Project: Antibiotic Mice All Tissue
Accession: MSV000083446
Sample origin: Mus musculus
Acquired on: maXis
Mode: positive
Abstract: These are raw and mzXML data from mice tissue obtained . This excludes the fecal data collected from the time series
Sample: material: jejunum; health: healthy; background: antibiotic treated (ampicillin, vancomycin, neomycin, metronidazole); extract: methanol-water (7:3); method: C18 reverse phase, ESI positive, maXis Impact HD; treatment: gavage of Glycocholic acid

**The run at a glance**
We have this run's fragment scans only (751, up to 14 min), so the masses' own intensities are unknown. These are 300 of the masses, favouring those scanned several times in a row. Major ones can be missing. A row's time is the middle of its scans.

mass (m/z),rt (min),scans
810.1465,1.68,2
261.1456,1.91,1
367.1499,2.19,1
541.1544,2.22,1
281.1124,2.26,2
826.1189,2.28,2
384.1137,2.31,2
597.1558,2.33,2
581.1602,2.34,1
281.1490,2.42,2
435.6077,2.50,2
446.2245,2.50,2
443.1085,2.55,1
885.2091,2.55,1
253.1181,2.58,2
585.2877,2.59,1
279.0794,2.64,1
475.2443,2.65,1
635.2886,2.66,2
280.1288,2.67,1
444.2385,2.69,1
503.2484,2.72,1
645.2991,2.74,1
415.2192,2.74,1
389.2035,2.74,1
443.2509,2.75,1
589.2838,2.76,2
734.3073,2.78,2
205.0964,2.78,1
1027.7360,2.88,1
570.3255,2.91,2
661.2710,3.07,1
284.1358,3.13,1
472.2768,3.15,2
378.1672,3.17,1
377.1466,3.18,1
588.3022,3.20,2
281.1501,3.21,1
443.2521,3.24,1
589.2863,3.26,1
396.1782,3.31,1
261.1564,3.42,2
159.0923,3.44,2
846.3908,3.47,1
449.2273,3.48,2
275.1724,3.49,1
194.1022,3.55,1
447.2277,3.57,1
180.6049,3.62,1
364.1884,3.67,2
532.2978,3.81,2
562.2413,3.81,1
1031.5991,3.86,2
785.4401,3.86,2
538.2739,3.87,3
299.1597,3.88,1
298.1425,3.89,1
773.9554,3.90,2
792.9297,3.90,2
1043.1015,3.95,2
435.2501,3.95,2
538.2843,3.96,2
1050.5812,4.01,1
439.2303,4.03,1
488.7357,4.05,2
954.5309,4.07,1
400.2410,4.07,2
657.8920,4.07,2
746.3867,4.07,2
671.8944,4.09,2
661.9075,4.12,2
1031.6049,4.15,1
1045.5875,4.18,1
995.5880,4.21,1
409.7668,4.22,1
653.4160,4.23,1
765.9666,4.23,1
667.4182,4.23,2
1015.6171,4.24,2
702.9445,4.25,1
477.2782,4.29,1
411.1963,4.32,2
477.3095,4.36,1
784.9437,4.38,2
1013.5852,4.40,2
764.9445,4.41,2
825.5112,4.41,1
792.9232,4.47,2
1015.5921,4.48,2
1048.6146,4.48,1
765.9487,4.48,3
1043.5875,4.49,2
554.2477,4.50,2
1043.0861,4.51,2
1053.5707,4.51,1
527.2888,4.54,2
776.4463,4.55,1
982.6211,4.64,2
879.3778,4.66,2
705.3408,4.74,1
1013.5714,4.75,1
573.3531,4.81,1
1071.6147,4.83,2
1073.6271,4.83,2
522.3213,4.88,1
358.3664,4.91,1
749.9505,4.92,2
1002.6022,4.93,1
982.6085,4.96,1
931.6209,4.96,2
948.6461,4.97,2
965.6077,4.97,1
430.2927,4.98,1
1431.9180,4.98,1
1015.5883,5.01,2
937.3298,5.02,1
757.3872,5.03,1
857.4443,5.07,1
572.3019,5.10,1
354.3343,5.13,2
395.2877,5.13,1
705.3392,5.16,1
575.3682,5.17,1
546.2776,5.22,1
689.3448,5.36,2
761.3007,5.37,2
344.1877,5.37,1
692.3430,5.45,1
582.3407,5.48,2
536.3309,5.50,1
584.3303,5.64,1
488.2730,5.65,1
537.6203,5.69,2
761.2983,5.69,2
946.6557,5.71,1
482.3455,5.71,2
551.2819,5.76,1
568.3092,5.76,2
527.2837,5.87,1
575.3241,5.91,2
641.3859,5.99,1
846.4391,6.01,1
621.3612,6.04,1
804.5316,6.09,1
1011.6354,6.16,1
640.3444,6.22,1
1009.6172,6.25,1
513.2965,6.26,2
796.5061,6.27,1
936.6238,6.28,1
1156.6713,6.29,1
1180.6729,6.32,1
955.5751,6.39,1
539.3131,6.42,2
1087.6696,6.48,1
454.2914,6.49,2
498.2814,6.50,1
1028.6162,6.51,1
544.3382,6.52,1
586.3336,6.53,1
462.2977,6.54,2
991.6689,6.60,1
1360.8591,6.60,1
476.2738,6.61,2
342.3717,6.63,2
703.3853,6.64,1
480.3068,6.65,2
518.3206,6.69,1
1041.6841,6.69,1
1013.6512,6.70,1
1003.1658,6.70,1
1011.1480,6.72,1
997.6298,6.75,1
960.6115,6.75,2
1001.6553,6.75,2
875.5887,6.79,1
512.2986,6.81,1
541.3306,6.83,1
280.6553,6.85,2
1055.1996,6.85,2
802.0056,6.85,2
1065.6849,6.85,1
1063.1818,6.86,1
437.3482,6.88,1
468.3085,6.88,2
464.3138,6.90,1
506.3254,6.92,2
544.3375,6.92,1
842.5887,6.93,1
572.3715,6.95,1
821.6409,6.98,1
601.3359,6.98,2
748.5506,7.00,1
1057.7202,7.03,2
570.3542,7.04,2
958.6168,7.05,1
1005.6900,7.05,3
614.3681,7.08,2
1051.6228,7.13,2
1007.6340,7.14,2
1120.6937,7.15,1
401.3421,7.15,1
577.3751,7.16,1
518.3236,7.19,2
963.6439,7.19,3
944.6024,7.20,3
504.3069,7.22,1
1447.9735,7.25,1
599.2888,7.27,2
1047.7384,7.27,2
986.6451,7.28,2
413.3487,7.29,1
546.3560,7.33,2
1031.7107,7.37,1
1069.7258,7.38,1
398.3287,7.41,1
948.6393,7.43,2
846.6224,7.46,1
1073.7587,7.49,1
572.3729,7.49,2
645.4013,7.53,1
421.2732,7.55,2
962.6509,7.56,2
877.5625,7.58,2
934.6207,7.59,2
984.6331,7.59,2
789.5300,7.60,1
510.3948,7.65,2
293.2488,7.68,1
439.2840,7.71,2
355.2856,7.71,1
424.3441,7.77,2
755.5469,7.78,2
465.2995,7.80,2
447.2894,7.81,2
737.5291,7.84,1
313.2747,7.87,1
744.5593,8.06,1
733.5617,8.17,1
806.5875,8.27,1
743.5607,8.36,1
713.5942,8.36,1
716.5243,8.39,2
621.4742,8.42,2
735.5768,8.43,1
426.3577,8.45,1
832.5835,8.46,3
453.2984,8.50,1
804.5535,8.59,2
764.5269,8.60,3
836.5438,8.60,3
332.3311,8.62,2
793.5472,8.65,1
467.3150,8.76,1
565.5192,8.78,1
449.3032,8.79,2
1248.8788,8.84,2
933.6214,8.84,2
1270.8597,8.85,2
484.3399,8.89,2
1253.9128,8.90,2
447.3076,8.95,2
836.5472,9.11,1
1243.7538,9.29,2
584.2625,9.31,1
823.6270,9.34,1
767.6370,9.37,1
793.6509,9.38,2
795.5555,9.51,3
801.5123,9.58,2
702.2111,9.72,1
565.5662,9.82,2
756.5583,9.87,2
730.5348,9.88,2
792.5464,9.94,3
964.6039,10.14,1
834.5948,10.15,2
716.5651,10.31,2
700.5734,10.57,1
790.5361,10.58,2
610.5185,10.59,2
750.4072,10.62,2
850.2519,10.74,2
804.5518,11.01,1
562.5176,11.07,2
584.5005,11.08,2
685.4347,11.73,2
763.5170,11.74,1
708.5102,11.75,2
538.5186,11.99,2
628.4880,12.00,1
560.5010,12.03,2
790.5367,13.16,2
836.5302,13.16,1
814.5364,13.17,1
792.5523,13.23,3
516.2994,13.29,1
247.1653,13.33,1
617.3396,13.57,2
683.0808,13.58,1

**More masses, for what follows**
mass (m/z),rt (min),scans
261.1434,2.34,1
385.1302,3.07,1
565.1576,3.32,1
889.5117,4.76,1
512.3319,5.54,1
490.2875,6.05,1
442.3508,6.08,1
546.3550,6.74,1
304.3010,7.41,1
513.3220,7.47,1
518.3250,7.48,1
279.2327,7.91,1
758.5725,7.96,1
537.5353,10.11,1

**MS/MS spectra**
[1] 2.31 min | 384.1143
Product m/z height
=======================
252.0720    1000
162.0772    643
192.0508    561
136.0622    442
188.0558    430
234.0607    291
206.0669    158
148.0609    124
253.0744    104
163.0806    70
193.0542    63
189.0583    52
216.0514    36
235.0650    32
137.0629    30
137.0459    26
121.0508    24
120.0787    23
S-N6-succinyladenosine, C14H17N5O8, [M+H]+, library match (level 2). SMILES O=C(O)CC(Nc1ncnc2c1ncn2C1OC(CO)C(O)C1O)C(=O)O.
Assigned peaks:
m/z 252.0720 C9H10N5O4+ from *n1cnc2c(NC(CC(=O)O)C(=O)O)ncnc21

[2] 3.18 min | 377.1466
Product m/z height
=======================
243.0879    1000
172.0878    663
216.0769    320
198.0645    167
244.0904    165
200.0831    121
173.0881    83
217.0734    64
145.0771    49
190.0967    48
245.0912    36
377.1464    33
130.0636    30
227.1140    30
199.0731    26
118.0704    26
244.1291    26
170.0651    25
Tentative: Riboflavin (C17H20N4O6, [M+H]+), Cc1cc2nc3c(=O)[nH]c(=O)nc-3n(CC(O)C(O)C(O)CO)c2cc1C, or a close isomer.
Assigned peaks:
m/z 377.1464 precursor
m/z 216.0769 C11H10N3O2+
m/z 198.0645 C11H8N3O+
m/z 190.0967 C10H12N3O+
m/z 172.0878 C10H10N3+
m/z 170.0651 C4H12NO6+
m/z 145.0771 C9H9N2+

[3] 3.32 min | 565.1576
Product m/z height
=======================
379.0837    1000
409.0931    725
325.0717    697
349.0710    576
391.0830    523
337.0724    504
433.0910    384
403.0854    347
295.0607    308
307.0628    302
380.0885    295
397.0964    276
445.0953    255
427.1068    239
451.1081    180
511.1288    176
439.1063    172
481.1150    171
Neutral formula C26H28O14 ([M+H]+); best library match Isoschaftoside, SMILES O=c1cc(-c2ccc(O)cc2)oc2c(C3OC(CO)C(O)C(O)C3O)c(O)c(C3OCC(O)C(O)C3O)c(O)c12.
Assigned peaks:
m/z 511.1288 C26H23O11+ loss of 3 H2O
m/z 481.1150 C25H21O10+
m/z 451.1081 C17H23O14+
m/z 433.0910 C24H17O8+
m/z 409.0931 C15H21O13+
m/z 397.0964 C14H21O13+
m/z 391.0830 C15H19O12+
m/z 379.0837 C14H19O12+
m/z 325.0717 C18H13O6+
m/z 295.0607 C17H11O5+

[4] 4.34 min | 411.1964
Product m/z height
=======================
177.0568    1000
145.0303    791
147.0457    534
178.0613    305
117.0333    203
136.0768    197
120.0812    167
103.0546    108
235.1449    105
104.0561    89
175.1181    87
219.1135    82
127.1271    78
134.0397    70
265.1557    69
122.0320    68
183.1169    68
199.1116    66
Likely COc1cc(C=CC(=O)NCCCCNC(=O)C=Cc2ccc(O)cc2)ccc1O (C23H26N2O5, [M+H]+). Confidence 0.72. Likely class: Cinnamic acids and derivatives. A better scan would help confirm this.
Ranked candidates for C23H26N2O5 [M+H]+:
0.72 COc1cc(C=CC(=O)NCCCCNC(=O)C=Cc2ccc(O)cc2)ccc1O
0.28 something else
Assigned peaks:
m/z 235.1449 C13H19N2O2+ from *NCCCCNC(=O)C=Cc1ccc(O)cc1
m/z 219.1135 C12H15N2O2+
m/z 199.1116 C14H15O+
m/z 183.1169 C14H15+
m/z 147.0457 C9H7O2+ coumaroyl acylium
m/z 136.0768 C8H10NO+
m/z 120.0812 C8H10N+
m/z 117.0333 C8H5O+
m/z 103.0546 C8H7+

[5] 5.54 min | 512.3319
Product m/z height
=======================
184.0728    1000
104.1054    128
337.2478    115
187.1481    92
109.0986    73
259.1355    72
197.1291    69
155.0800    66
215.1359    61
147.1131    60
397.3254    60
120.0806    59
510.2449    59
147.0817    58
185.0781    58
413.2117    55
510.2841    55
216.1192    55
A weak lead: LPC 16:0;O, C24H50NO8P, [M+H]+. A better scan would help confirm this. Confidence 0.78.
Assigned peaks:
m/z 337.2478 C17H38O4P+
m/z 197.1291 C8H22O3P+
m/z 187.1481 C14H19+
m/z 184.0728 C5H15NO4P+
m/z 147.0817 C10H11O+
m/z 120.0806 C8H10N+
m/z 104.1054 C5H14NO+

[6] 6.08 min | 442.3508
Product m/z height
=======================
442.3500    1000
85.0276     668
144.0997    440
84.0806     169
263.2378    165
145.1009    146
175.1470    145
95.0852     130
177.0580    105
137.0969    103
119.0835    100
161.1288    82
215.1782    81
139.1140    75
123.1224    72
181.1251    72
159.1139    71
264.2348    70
Lipid: CAR 18:1;O (C25H47NO5, [M+H]+).
Assigned peaks:
m/z 442.3500 precursor
m/z 264.2348 C17H30NO+
m/z 263.2378 C18H31O+
m/z 215.1782 C16H23+
m/z 175.1470 C13H19+
m/z 137.0969 C9H13O+
m/z 119.0835 C9H11+
m/z 95.0852 C7H11+
m/z 85.0276 C4H5O2+
m/z 84.0806 C5H10N+

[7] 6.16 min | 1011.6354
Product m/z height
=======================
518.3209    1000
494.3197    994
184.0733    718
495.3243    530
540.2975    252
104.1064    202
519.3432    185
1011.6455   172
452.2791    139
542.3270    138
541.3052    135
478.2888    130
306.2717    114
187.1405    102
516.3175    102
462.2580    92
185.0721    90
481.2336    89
A weak lead: LPC 17:2, C25H48NO7P, [2M+H]+. This ion alone may not settle the call. Confidence 0.79.
Assigned peaks:
m/z 1011.6455 precursor
m/z 184.0733 C5H15NO4P+
m/z 104.1064 C5H14NO+

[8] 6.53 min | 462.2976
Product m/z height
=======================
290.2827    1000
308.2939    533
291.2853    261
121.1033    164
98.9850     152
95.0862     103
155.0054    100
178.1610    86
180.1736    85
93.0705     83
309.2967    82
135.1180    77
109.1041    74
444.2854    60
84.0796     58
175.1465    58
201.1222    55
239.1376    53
Probably LPE O-18:3, C23H44NO6P, as [M+H]+. Confidence 0.84.
Assigned peaks:
m/z 444.2854 C23H43NO5P+ loss of H2O
m/z 308.2939 C20H38NO+
m/z 290.2827 C20H36N+
m/z 239.1376 C10H24O4P+
m/z 180.1736 C12H22N+
m/z 178.1610 C12H20N+
m/z 175.1465 C13H19+
m/z 135.1180 C10H15+
m/z 98.9850 H4O4P+
m/z 95.0862 C7H11+
m/z 93.0705 C7H9+
m/z 84.0796 C5H10N+

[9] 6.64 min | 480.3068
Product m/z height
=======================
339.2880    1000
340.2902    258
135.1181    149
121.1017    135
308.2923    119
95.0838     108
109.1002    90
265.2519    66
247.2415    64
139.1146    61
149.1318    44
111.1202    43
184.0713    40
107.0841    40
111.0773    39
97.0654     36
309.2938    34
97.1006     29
lysophosphatidylethanolamine; LPE 18:1; C23H46NO7P; [M+H]+.
Assigned peaks:
m/z 339.2880 C21H39O3+
m/z 308.2923 C20H38NO+
m/z 265.2519 C18H33O+
m/z 247.2415 C18H31+
m/z 149.1318 C11H17+
m/z 135.1181 C10H15+
m/z 121.1017 C9H13+
m/z 109.1002 C8H13+
m/z 107.0841 C8H11+
m/z 95.0838 C7H11+

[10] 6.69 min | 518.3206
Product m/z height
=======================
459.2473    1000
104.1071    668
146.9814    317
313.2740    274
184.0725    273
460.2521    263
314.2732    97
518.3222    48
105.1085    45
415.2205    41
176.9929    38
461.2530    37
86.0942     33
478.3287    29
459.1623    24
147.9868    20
[M+Na]+ of C24H50NO7P. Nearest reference: LPC 16:0; the fit is partial.
Assigned peaks:
m/z 518.3222 precursor
m/z 459.2473 C21H41NaO7P+ loss of C3H9N
m/z 415.2205 C19H37NaO6P+
m/z 313.2740 C19H37O3+
m/z 146.9814 C2H5NaO4P+
m/z 104.1071 C5H14NO+

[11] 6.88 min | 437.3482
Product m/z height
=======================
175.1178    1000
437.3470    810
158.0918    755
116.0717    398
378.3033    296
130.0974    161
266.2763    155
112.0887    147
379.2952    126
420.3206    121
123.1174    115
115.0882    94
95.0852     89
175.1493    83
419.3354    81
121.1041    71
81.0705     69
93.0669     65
Probably FA 18:2 amide of arginine, C24H44N4O3, as [M+H]+. Confidence 0.73.
Assigned peaks:
m/z 437.3470 precursor
m/z 420.3206 C24H42N3O3+ loss of NH3
m/z 419.3354 C24H43N4O2+ loss of H2O
m/z 379.2952 C22H39N2O3+ loss of C2H6N2
m/z 378.3033 C23H40NO3+ loss of CH5N3
m/z 175.1493 C13H19+
m/z 175.1178 C6H15N4O2+
m/z 158.0918 C6H12N3O2+
m/z 130.0974 C5H12N3O+
m/z 123.1174 C9H15+
m/z 116.0717 C5H10NO2+
m/z 115.0882 C5H11N2O+
m/z 95.0852 C7H11+
m/z 93.0669 C2H9N2O2+
m/z 81.0705 C6H9+

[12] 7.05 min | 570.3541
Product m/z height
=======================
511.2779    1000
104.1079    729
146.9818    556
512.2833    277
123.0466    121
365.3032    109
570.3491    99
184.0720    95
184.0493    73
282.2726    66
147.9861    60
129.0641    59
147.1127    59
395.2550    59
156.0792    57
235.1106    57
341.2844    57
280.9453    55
A weak lead: LPC 20:2, C28H54NO7P, [M+Na]+. Confidence 0.52.
Assigned peaks:
m/z 570.3491 precursor
m/z 511.2779 C25H45NaO7P+ loss of C3H9N
m/z 146.9818 C2H5NaO4P+
m/z 104.1079 C5H14NO+

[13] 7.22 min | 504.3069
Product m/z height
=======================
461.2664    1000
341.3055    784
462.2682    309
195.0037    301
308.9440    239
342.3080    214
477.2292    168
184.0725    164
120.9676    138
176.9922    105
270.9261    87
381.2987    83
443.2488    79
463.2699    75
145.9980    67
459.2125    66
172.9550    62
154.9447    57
C23H48NO7P, [M+Na]+: LPE 18:0 or an isomer (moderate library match).
Assigned peaks:
m/z 461.2664 C21H43NaO7P+ loss of C2H5N
m/z 443.2488 C21H41NaO6P+ loss of C2H7NO
m/z 381.2987 C21H42NaO4+
m/z 341.3055 C21H41O3+
m/z 176.9922 C3H7NaO5P+
m/z 145.9980 C2H6NNaO3P+
m/z 120.9676 C2H2O4P+

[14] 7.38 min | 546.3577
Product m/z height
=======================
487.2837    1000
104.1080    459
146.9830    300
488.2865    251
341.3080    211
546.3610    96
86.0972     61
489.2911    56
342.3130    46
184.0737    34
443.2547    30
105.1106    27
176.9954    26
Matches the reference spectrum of LPC 18:0: C26H54NO7P, ion [M+Na]+.
Assigned peaks:
m/z 487.2837 C23H45NaO7P+ loss of C3H9N
m/z 104.1080 C5H14NO+
m/z 86.0972 C5H12N+

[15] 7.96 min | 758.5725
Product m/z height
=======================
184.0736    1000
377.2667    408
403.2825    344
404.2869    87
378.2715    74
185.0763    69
phosphatidylcholine; PC 34:2; C42H80NO8P; [M+H]+.
Assigned peaks:
m/z 403.2825 C25H39O4+
m/z 377.2667 C23H37O4+

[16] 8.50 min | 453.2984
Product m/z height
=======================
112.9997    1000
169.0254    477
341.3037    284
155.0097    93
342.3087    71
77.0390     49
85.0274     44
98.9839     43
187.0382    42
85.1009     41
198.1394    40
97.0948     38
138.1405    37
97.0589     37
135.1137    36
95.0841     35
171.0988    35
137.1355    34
[M+H]+ of C22H45O7P; a weak lead is CCCCCCCCCCCCCCCCCC(=O)OCC(O)COP(=O)(O)OC or something close to it. Confidence 0.63.
Assigned peaks:
m/z 341.3037 C21H41O3+
m/z 169.0254 C4H10O5P+
m/z 155.0097 C3H8O5P+
m/z 112.9997 CH6O4P+
m/z 98.9839 H4O4P+
m/z 85.1009 C6H13+
m/z 85.0274 C4H5O2+
m/z 77.0390 C6H5+

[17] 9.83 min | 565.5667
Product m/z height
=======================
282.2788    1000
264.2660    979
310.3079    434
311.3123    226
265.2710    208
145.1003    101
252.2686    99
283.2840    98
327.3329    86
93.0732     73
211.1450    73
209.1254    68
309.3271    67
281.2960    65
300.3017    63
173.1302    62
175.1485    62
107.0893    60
[M+H]+ of C36H72N2O2; a weak lead is N-[2-(hexadecanoylamino)ethyl]octadecanamide, CCCCCCCCCCCCCCCCCC(=O)NCCNC(=O)CCCCCCCCCCCCCCC or something close to it. Confidence 0.62.
Assigned peaks:
m/z 327.3329 C20H43N2O+
m/z 310.3079 C20H40NO+
m/z 309.3271 C20H41N2+
m/z 282.2788 C18H36NO+
m/z 281.2960 C18H37N2+
m/z 264.2660 C18H34N+
m/z 252.2686 C17H34N+
m/z 175.1485 C13H19+
m/z 173.1302 C8H17N2O2+
m/z 145.1003 C11H13+

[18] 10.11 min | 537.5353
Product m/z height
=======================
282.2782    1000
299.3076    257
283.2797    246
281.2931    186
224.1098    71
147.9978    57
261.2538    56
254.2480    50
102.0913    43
[M+H]+ of C34H68N2O2; a weak lead is N-[2-(hexadecanoylamino)ethyl]hexadecanamide, CCCCCCCCCCCCCCCC(=O)NCCNC(=O)CCCCCCCCCCCCCCC or something close to it. Confidence 0.67.
Assigned peaks:
m/z 299.3076 C18H39N2O+
m/z 282.2782 C18H36NO+
m/z 281.2931 C18H37N2+
m/z 261.2538 C14H33N2O2+
m/z 254.2480 C16H32NO+
m/z 102.0913 C5H12NO+

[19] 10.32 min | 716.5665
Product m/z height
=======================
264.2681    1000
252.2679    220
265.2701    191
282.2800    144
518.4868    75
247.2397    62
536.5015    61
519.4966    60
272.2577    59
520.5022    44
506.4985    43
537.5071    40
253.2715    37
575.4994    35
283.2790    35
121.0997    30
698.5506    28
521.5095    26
Probably HexCer 34:1;O3, C40H77NO9, as [M+H]+. Confidence 0.71.
Assigned peaks:
m/z 536.5015 C34H66NO3+
m/z 519.4966 C38H63+
m/z 506.4985 C33H64NO2+
m/z 282.2800 C18H36NO+
m/z 272.2577 C16H34NO2+
m/z 264.2681 C18H34N+
m/z 252.2679 C17H34N+
m/z 247.2397 C18H31+

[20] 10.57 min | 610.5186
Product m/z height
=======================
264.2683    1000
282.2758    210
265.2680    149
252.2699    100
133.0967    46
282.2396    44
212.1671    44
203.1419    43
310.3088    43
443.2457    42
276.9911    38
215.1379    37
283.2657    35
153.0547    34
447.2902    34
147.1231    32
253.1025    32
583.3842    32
Probably Cer 40:7;O2, C40H67NO3, as [M+H]+. Confidence 0.78.
Assigned peaks:
m/z 310.3088 C20H40NO+
m/z 282.2758 C18H36NO+
m/z 282.2396 C17H32NO2+
m/z 264.2683 C18H34N+
m/z 252.2699 C17H34N+
m/z 203.1419 C14H19O+

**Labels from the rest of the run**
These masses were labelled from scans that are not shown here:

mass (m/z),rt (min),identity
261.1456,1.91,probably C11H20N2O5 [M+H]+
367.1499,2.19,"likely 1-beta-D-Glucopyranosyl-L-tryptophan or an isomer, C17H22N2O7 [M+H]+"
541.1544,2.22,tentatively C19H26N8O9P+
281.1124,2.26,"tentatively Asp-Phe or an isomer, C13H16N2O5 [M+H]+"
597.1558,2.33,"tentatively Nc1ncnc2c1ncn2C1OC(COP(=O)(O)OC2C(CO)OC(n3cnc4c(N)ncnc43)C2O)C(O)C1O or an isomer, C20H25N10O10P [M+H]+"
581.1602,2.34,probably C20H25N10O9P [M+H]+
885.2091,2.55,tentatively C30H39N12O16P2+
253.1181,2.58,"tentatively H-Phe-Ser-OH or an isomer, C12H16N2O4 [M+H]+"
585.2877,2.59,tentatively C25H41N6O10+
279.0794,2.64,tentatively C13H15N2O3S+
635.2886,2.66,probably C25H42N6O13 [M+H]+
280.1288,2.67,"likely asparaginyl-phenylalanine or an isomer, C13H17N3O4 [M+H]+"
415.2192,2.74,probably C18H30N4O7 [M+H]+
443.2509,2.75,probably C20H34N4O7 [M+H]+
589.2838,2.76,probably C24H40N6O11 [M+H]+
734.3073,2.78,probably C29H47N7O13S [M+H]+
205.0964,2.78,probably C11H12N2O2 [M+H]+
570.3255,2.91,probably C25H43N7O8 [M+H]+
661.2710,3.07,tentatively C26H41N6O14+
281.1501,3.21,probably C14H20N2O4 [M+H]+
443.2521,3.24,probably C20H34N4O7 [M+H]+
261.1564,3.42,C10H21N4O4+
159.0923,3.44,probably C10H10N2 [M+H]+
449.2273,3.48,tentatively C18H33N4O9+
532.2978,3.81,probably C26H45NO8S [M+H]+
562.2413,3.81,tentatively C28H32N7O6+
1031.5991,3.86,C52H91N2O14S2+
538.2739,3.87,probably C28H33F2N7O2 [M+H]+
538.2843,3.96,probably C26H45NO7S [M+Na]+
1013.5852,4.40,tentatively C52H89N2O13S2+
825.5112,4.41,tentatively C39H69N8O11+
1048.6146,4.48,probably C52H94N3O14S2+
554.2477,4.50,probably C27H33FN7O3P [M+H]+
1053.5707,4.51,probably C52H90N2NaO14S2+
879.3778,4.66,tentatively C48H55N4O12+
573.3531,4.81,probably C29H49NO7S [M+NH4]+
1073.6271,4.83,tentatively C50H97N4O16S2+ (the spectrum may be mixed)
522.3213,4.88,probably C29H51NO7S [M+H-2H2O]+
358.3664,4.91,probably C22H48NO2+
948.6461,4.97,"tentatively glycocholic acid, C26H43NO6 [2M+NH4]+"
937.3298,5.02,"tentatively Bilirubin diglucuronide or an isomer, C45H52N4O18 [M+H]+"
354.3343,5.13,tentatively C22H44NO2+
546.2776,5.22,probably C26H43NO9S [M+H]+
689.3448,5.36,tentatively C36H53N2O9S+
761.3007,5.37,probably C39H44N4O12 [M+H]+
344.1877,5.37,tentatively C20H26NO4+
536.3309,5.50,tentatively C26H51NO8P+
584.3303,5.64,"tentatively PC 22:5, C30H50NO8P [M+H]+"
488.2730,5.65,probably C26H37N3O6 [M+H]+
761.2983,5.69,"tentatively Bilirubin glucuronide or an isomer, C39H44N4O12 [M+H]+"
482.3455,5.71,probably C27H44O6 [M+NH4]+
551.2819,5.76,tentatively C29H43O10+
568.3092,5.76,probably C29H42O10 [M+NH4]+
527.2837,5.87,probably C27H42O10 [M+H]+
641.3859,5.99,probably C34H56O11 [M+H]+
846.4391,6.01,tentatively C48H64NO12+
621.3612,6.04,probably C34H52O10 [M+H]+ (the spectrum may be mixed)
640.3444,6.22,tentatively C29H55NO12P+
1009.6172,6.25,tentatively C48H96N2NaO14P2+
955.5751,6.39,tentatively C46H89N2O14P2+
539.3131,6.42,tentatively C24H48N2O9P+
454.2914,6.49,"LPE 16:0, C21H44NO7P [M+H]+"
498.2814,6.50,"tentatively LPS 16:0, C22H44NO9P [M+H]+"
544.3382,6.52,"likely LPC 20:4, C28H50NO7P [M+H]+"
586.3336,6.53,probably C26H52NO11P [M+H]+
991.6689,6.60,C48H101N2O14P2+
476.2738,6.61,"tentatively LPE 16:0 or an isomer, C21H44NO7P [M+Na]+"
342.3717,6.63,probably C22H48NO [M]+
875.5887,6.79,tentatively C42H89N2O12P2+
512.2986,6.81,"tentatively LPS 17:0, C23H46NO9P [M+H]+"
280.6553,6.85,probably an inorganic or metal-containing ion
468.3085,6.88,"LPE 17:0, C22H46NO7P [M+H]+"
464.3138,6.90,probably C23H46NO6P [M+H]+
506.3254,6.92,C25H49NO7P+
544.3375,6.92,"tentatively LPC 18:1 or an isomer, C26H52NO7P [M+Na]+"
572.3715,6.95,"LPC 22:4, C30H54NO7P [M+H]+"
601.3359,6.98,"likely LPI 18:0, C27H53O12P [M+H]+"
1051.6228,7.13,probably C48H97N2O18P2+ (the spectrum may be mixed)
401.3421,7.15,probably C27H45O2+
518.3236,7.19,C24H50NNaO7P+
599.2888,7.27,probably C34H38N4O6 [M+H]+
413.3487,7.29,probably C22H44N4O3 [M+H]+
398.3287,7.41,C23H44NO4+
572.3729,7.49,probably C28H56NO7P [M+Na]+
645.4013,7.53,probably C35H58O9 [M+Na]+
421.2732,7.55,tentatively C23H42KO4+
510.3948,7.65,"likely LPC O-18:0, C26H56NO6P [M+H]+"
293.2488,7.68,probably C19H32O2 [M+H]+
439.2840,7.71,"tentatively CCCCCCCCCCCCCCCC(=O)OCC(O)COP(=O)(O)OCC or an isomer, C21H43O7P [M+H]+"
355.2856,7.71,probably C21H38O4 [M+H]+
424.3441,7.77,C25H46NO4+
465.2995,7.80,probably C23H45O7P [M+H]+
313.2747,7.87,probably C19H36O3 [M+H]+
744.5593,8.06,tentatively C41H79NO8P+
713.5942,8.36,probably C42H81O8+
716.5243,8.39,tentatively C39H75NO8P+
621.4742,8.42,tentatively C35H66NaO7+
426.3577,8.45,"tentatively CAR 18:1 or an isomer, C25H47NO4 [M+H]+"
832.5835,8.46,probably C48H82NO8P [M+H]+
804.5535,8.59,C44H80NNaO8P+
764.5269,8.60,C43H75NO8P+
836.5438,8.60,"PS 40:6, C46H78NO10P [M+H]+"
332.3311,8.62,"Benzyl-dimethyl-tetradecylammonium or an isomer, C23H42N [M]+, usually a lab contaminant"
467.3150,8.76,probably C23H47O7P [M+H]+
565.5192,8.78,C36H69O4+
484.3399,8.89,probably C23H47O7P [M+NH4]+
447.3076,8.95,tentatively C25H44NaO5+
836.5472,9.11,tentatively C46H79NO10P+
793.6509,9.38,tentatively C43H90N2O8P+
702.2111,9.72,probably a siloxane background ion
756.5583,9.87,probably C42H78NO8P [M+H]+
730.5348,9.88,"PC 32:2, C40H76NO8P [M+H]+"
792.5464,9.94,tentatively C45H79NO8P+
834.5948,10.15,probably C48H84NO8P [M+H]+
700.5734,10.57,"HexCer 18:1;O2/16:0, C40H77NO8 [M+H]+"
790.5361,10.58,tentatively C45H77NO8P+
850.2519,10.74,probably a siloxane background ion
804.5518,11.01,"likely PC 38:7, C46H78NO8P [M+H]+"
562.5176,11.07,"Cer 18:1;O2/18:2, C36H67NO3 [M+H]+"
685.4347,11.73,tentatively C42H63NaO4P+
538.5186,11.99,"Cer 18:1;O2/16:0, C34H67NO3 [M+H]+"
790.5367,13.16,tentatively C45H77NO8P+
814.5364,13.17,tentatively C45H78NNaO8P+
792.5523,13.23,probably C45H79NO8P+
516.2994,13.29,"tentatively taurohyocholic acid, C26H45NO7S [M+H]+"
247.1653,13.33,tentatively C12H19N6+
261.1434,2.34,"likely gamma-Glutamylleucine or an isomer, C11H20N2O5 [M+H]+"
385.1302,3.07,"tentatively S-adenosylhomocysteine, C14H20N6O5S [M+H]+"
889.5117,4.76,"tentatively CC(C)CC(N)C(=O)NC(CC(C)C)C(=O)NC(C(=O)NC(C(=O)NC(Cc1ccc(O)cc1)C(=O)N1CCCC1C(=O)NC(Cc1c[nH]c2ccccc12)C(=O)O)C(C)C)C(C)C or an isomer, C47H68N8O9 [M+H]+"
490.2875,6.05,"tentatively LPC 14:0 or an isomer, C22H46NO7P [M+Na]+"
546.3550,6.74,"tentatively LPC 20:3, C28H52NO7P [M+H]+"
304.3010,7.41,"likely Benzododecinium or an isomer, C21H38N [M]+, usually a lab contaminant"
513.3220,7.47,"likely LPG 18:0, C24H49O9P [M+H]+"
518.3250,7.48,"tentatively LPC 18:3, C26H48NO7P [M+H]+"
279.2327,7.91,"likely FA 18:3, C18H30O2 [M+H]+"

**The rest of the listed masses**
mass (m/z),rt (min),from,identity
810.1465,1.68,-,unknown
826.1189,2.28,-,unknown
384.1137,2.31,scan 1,"putatively S-N6-succinyladenosine, C14H17N5O8 [M+H]+"
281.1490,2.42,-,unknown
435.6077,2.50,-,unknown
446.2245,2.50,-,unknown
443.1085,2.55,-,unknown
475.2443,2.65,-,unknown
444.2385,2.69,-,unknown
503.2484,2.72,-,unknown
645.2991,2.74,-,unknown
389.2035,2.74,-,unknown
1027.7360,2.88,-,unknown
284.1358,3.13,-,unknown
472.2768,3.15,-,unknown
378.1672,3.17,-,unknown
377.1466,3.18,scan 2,"tentatively Riboflavin or an isomer, C17H20N4O6 [M+H]+"
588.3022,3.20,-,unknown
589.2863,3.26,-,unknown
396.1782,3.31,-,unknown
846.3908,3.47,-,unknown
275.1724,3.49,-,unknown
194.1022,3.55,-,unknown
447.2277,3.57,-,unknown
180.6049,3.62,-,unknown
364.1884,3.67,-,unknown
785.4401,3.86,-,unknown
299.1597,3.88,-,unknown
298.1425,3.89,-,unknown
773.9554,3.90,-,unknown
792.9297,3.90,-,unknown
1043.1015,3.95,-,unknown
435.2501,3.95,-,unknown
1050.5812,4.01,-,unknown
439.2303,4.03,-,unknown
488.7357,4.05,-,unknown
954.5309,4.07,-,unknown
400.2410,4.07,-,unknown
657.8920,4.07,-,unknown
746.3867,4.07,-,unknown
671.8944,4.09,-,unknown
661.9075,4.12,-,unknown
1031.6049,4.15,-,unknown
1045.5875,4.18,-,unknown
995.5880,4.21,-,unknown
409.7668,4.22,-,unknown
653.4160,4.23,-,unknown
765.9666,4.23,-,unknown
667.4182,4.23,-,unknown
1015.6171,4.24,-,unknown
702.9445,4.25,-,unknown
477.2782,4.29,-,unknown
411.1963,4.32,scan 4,"likely COc1cc(C=CC(=O)NCCCCNC(=O)C=Cc2ccc(O)cc2)ccc1O, C23H26N2O5 [M+H]+"
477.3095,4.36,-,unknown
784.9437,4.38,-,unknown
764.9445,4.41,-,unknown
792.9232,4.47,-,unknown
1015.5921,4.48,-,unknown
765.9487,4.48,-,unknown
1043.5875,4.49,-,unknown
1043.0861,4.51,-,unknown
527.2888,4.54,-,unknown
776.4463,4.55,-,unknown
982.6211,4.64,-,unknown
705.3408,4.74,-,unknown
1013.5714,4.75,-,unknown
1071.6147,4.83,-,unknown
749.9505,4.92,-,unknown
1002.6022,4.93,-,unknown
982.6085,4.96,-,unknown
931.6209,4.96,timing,probably [2M+H]+ of the molecule that gives 948.6461 (tentatively glycocholic acid)
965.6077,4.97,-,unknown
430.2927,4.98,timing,probably [M+H-2H2O]+ of the molecule that gives 948.6461 (tentatively glycocholic acid)
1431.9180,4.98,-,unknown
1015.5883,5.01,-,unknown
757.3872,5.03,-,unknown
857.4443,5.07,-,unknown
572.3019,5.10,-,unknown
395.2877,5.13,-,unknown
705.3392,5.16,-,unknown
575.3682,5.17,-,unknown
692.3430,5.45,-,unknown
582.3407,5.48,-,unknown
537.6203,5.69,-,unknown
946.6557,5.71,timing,probably [2M+NH4]+ of the molecule that gives 482.3455 (C27H44O6)
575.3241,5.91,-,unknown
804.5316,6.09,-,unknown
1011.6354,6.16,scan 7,"tentatively LPC 17:2, C25H48NO7P [2M+H]+"
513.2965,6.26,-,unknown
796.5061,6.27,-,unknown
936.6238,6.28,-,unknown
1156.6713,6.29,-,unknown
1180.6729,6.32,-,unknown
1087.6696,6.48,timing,probably [2M+H]+ of the molecule that gives 544.3382 (likely LPC 20:4)
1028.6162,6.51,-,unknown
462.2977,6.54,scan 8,"likely LPE O-18:3, C23H44NO6P [M+H]+"
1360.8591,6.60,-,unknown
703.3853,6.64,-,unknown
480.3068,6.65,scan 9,"LPE 18:1, C23H46NO7P [M+H]+"
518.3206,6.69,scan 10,"tentatively LPC 16:0 or an isomer, C24H50NO7P [M+Na]+"
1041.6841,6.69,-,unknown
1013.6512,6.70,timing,probably [2M+Na]+ of the molecule that gives 518.3206 (tentatively LPC 16:0 or an isomer)
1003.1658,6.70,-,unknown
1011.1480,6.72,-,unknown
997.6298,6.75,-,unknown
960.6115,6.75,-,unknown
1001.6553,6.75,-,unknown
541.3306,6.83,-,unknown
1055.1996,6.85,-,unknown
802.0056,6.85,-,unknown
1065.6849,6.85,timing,probably [2M+Na]+ of the molecule that gives 544.3375 (tentatively LPC 18:1 or an isomer)
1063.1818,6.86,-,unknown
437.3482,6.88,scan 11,"likely FA 18:2 amide of arginine, C24H44N4O3 [M+H]+"
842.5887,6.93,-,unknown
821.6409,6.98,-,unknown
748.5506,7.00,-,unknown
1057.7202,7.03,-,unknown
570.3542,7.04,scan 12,"tentatively LPC 20:2, C28H54NO7P [M+Na]+"
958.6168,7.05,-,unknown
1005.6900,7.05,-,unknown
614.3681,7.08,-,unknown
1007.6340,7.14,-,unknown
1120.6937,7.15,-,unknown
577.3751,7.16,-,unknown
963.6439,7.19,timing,probably [2M+H]+ of the molecule that gives 504.3069 (tentatively LPE 18:0 or an isomer)
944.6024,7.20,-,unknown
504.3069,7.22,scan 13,"tentatively LPE 18:0 or an isomer, C23H48NO7P [M+Na]+"
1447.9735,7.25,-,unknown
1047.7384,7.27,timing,probably [2M+H]+ of the molecule that gives 546.3560 (putatively LPC 18:0)
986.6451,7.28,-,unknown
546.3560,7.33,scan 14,"putatively LPC 18:0, C26H54NO7P [M+Na]+"
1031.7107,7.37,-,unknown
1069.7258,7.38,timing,probably [2M+Na]+ of the molecule that gives 546.3560 (putatively LPC 18:0)
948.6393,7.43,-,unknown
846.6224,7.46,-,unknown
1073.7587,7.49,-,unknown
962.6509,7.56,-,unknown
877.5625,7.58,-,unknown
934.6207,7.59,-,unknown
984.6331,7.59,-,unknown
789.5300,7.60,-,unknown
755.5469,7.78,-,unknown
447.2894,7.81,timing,probably [M+H-H2O]+ of the molecule that gives 465.2995 (C23H45O7P)
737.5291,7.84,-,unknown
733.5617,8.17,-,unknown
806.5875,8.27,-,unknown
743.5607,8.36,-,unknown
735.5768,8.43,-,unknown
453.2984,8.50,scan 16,"tentatively CCCCCCCCCCCCCCCCCC(=O)OCC(O)COP(=O)(O)OC or an isomer, C22H45O7P [M+H]+"
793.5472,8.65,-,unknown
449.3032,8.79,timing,probably [M+H-H2O]+ of the molecule that gives 467.3150 (C23H47O7P)
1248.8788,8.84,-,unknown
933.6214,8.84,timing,probably [2M+H]+ of the molecule that gives 484.3399 (C23H47O7P)
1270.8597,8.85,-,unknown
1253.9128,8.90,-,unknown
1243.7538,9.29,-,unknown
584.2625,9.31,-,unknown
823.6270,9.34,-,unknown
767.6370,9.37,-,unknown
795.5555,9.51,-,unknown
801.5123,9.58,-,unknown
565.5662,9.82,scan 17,"tentatively N-[2-(hexadecanoylamino)ethyl]octadecanamide or an isomer, C36H72N2O2 [M+H]+, usually a lab contaminant"
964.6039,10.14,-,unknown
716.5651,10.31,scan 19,"likely HexCer 34:1;O3, C40H77NO9 [M+H]+"
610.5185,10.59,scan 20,"likely Cer 40:7;O2, C40H67NO3 [M+H]+"
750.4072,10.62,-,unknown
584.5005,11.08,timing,probably [M+Na]+ of the molecule that gives 562.5176 (Cer 18:1;O2/18:2)
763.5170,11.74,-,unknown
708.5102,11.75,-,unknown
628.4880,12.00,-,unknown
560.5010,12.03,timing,probably [M+Na]+ of the molecule that gives 538.5186 (Cer 18:1;O2/16:0)
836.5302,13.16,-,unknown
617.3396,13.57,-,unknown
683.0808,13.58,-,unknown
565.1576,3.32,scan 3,"putatively Isoschaftoside, C26H28O14 [M+H]+"
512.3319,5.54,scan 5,"tentatively LPC 16:0;O, C24H50NO8P [M+H]+"
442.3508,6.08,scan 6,"CAR 18:1;O, C25H47NO5 [M+H]+"
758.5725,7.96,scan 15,"PC 34:2, C42H80NO8P [M+H]+"
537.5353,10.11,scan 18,"tentatively N-[2-(hexadecanoylamino)ethyl]hexadecanamide or an isomer, C34H68N2O2 [M+H]+, usually a lab contaminant"

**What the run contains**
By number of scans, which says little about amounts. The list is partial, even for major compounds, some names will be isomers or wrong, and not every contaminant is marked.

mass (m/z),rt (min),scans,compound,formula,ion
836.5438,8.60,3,PS 40:6,C46H78NO10P,[M+H]+
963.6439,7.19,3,tentatively LPE 18:0 or an isomer,C23H48NO7P,probably [2M+H]+
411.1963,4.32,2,likely COc1cc(C=CC(=O)NCCCCNC(=O)C=Cc2ccc(O)cc2)ccc1O,C23H26N2O5,[M+H]+
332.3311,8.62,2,"Benzyl-dimethyl-tetradecylammonium or an isomer, usually a lab contaminant",C23H42N,[M]+
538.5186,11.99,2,Cer 18:1;O2/16:0,C34H67NO3,[M+H]+
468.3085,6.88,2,LPE 17:0,C22H46NO7P,[M+H]+
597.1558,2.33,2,tentatively Nc1ncnc2c1ncn2C1OC(COP(=O)(O)OC2C(CO)OC(n3cnc4c(N)ncnc43)C2O)C(O)C1O or an isomer,C20H25N10O10P,[M+H]+
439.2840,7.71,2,tentatively CCCCCCCCCCCCCCCC(=O)OCC(O)COP(=O)(O)OCC or an isomer,C21H43O7P,[M+H]+
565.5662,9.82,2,"tentatively N-[2-(hexadecanoylamino)ethyl]octadecanamide or an isomer, usually a lab contaminant",C36H72N2O2,[M+H]+
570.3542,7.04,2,tentatively LPC 20:2,C28H54NO7P,[M+Na]+
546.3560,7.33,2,putatively LPC 18:0,C26H54NO7P,[M+Na]+
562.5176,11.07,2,Cer 18:1;O2/18:2,C36H67NO3,[M+H]+
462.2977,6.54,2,likely LPE O-18:3,C23H44NO6P,[M+H]+
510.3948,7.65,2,likely LPC O-18:0,C26H56NO6P,[M+H]+
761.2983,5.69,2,tentatively Bilirubin glucuronide or an isomer,C39H44N4O12,[M+H]+
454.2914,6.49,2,LPE 16:0,C21H44NO7P,[M+H]+
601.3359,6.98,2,likely LPI 18:0,C27H53O12P,[M+H]+
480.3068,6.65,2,LPE 18:1,C23H46NO7P,[M+H]+
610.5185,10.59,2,likely Cer 40:7;O2,C40H67NO3,[M+H]+
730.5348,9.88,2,PC 32:2,C40H76NO8P,[M+H]+
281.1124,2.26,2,tentatively Asp-Phe or an isomer,C13H16N2O5,[M+H]+
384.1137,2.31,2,putatively S-N6-succinyladenosine,C14H17N5O8,[M+H]+
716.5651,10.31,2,likely HexCer 34:1;O3,C40H77NO9,[M+H]+
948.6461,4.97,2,tentatively glycocholic acid,C26H43NO6,[2M+NH4]+
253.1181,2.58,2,tentatively H-Phe-Ser-OH or an isomer,C12H16N2O4,[M+H]+
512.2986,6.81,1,tentatively LPS 17:0,C23H46NO9P,[M+H]+
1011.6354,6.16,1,tentatively LPC 17:2,C25H48NO7P,[2M+H]+
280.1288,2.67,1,likely asparaginyl-phenylalanine or an isomer,C13H17N3O4,[M+H]+
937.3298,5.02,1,tentatively Bilirubin diglucuronide or an isomer,C45H52N4O18,[M+H]+
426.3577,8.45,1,tentatively CAR 18:1 or an isomer,C25H47NO4,[M+H]+
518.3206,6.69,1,tentatively LPC 16:0 or an isomer,C24H50NO7P,[M+Na]+
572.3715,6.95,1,LPC 22:4,C30H54NO7P,[M+H]+
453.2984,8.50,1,tentatively CCCCCCCCCCCCCCCCCC(=O)OCC(O)COP(=O)(O)OC or an isomer,C22H45O7P,[M+H]+
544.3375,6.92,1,tentatively LPC 18:1 or an isomer,C26H52NO7P,[M+Na]+
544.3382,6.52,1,likely LPC 20:4,C28H50NO7P,[M+H]+
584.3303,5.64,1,tentatively PC 22:5,C30H50NO8P,[M+H]+
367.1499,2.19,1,likely 1-beta-D-Glucopyranosyl-L-tryptophan or an isomer,C17H22N2O7,[M+H]+
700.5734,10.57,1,HexCer 18:1;O2/16:0,C40H77NO8,[M+H]+
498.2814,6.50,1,tentatively LPS 16:0,C22H44NO9P,[M+H]+
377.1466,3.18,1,tentatively Riboflavin or an isomer,C17H20N4O6,[M+H]+
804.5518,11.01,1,likely PC 38:7,C46H78NO8P,[M+H]+
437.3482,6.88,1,likely FA 18:2 amide of arginine,C24H44N4O3,[M+H]+
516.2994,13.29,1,tentatively taurohyocholic acid,C26H45NO7S,[M+H]+
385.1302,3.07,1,tentatively S-adenosylhomocysteine,C14H20N6O5S,[M+H]+
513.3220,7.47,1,likely LPG 18:0,C24H49O9P,[M+H]+
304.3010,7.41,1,"likely Benzododecinium or an isomer, usually a lab contaminant",C21H38N,[M]+
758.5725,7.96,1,PC 34:2,C42H80NO8P,[M+H]+
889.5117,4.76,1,tentatively CC(C)CC(N)C(=O)NC(CC(C)C)C(=O)NC(C(=O)NC(C(=O)NC(Cc1ccc(O)cc1)C(=O)N1CCCC1C(=O)NC(Cc1c[nH]c2ccccc12)C(=O)O)C(C)C)C(C)C or an isomer,C47H68N8O9,[M+H]+
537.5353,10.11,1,"tentatively N-[2-(hexadecanoylamino)ethyl]hexadecanamide or an isomer, usually a lab contaminant",C34H68N2O2,[M+H]+
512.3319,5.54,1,tentatively LPC 16:0;O,C24H50NO8P,[M+H]+
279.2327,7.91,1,likely FA 18:3,C18H30O2,[M+H]+
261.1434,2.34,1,likely gamma-Glutamylleucine or an isomer,C11H20N2O5,[M+H]+
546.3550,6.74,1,tentatively LPC 20:3,C28H52NO7P,[M+H]+
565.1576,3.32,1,putatively Isoschaftoside,C26H28O14,[M+H]+
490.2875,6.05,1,tentatively LPC 14:0 or an isomer,C22H46NO7P,[M+Na]+
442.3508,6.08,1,CAR 18:1;O,C25H47NO5,[M+H]+
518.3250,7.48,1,tentatively LPC 18:3,C26H48NO7P,[M+H]+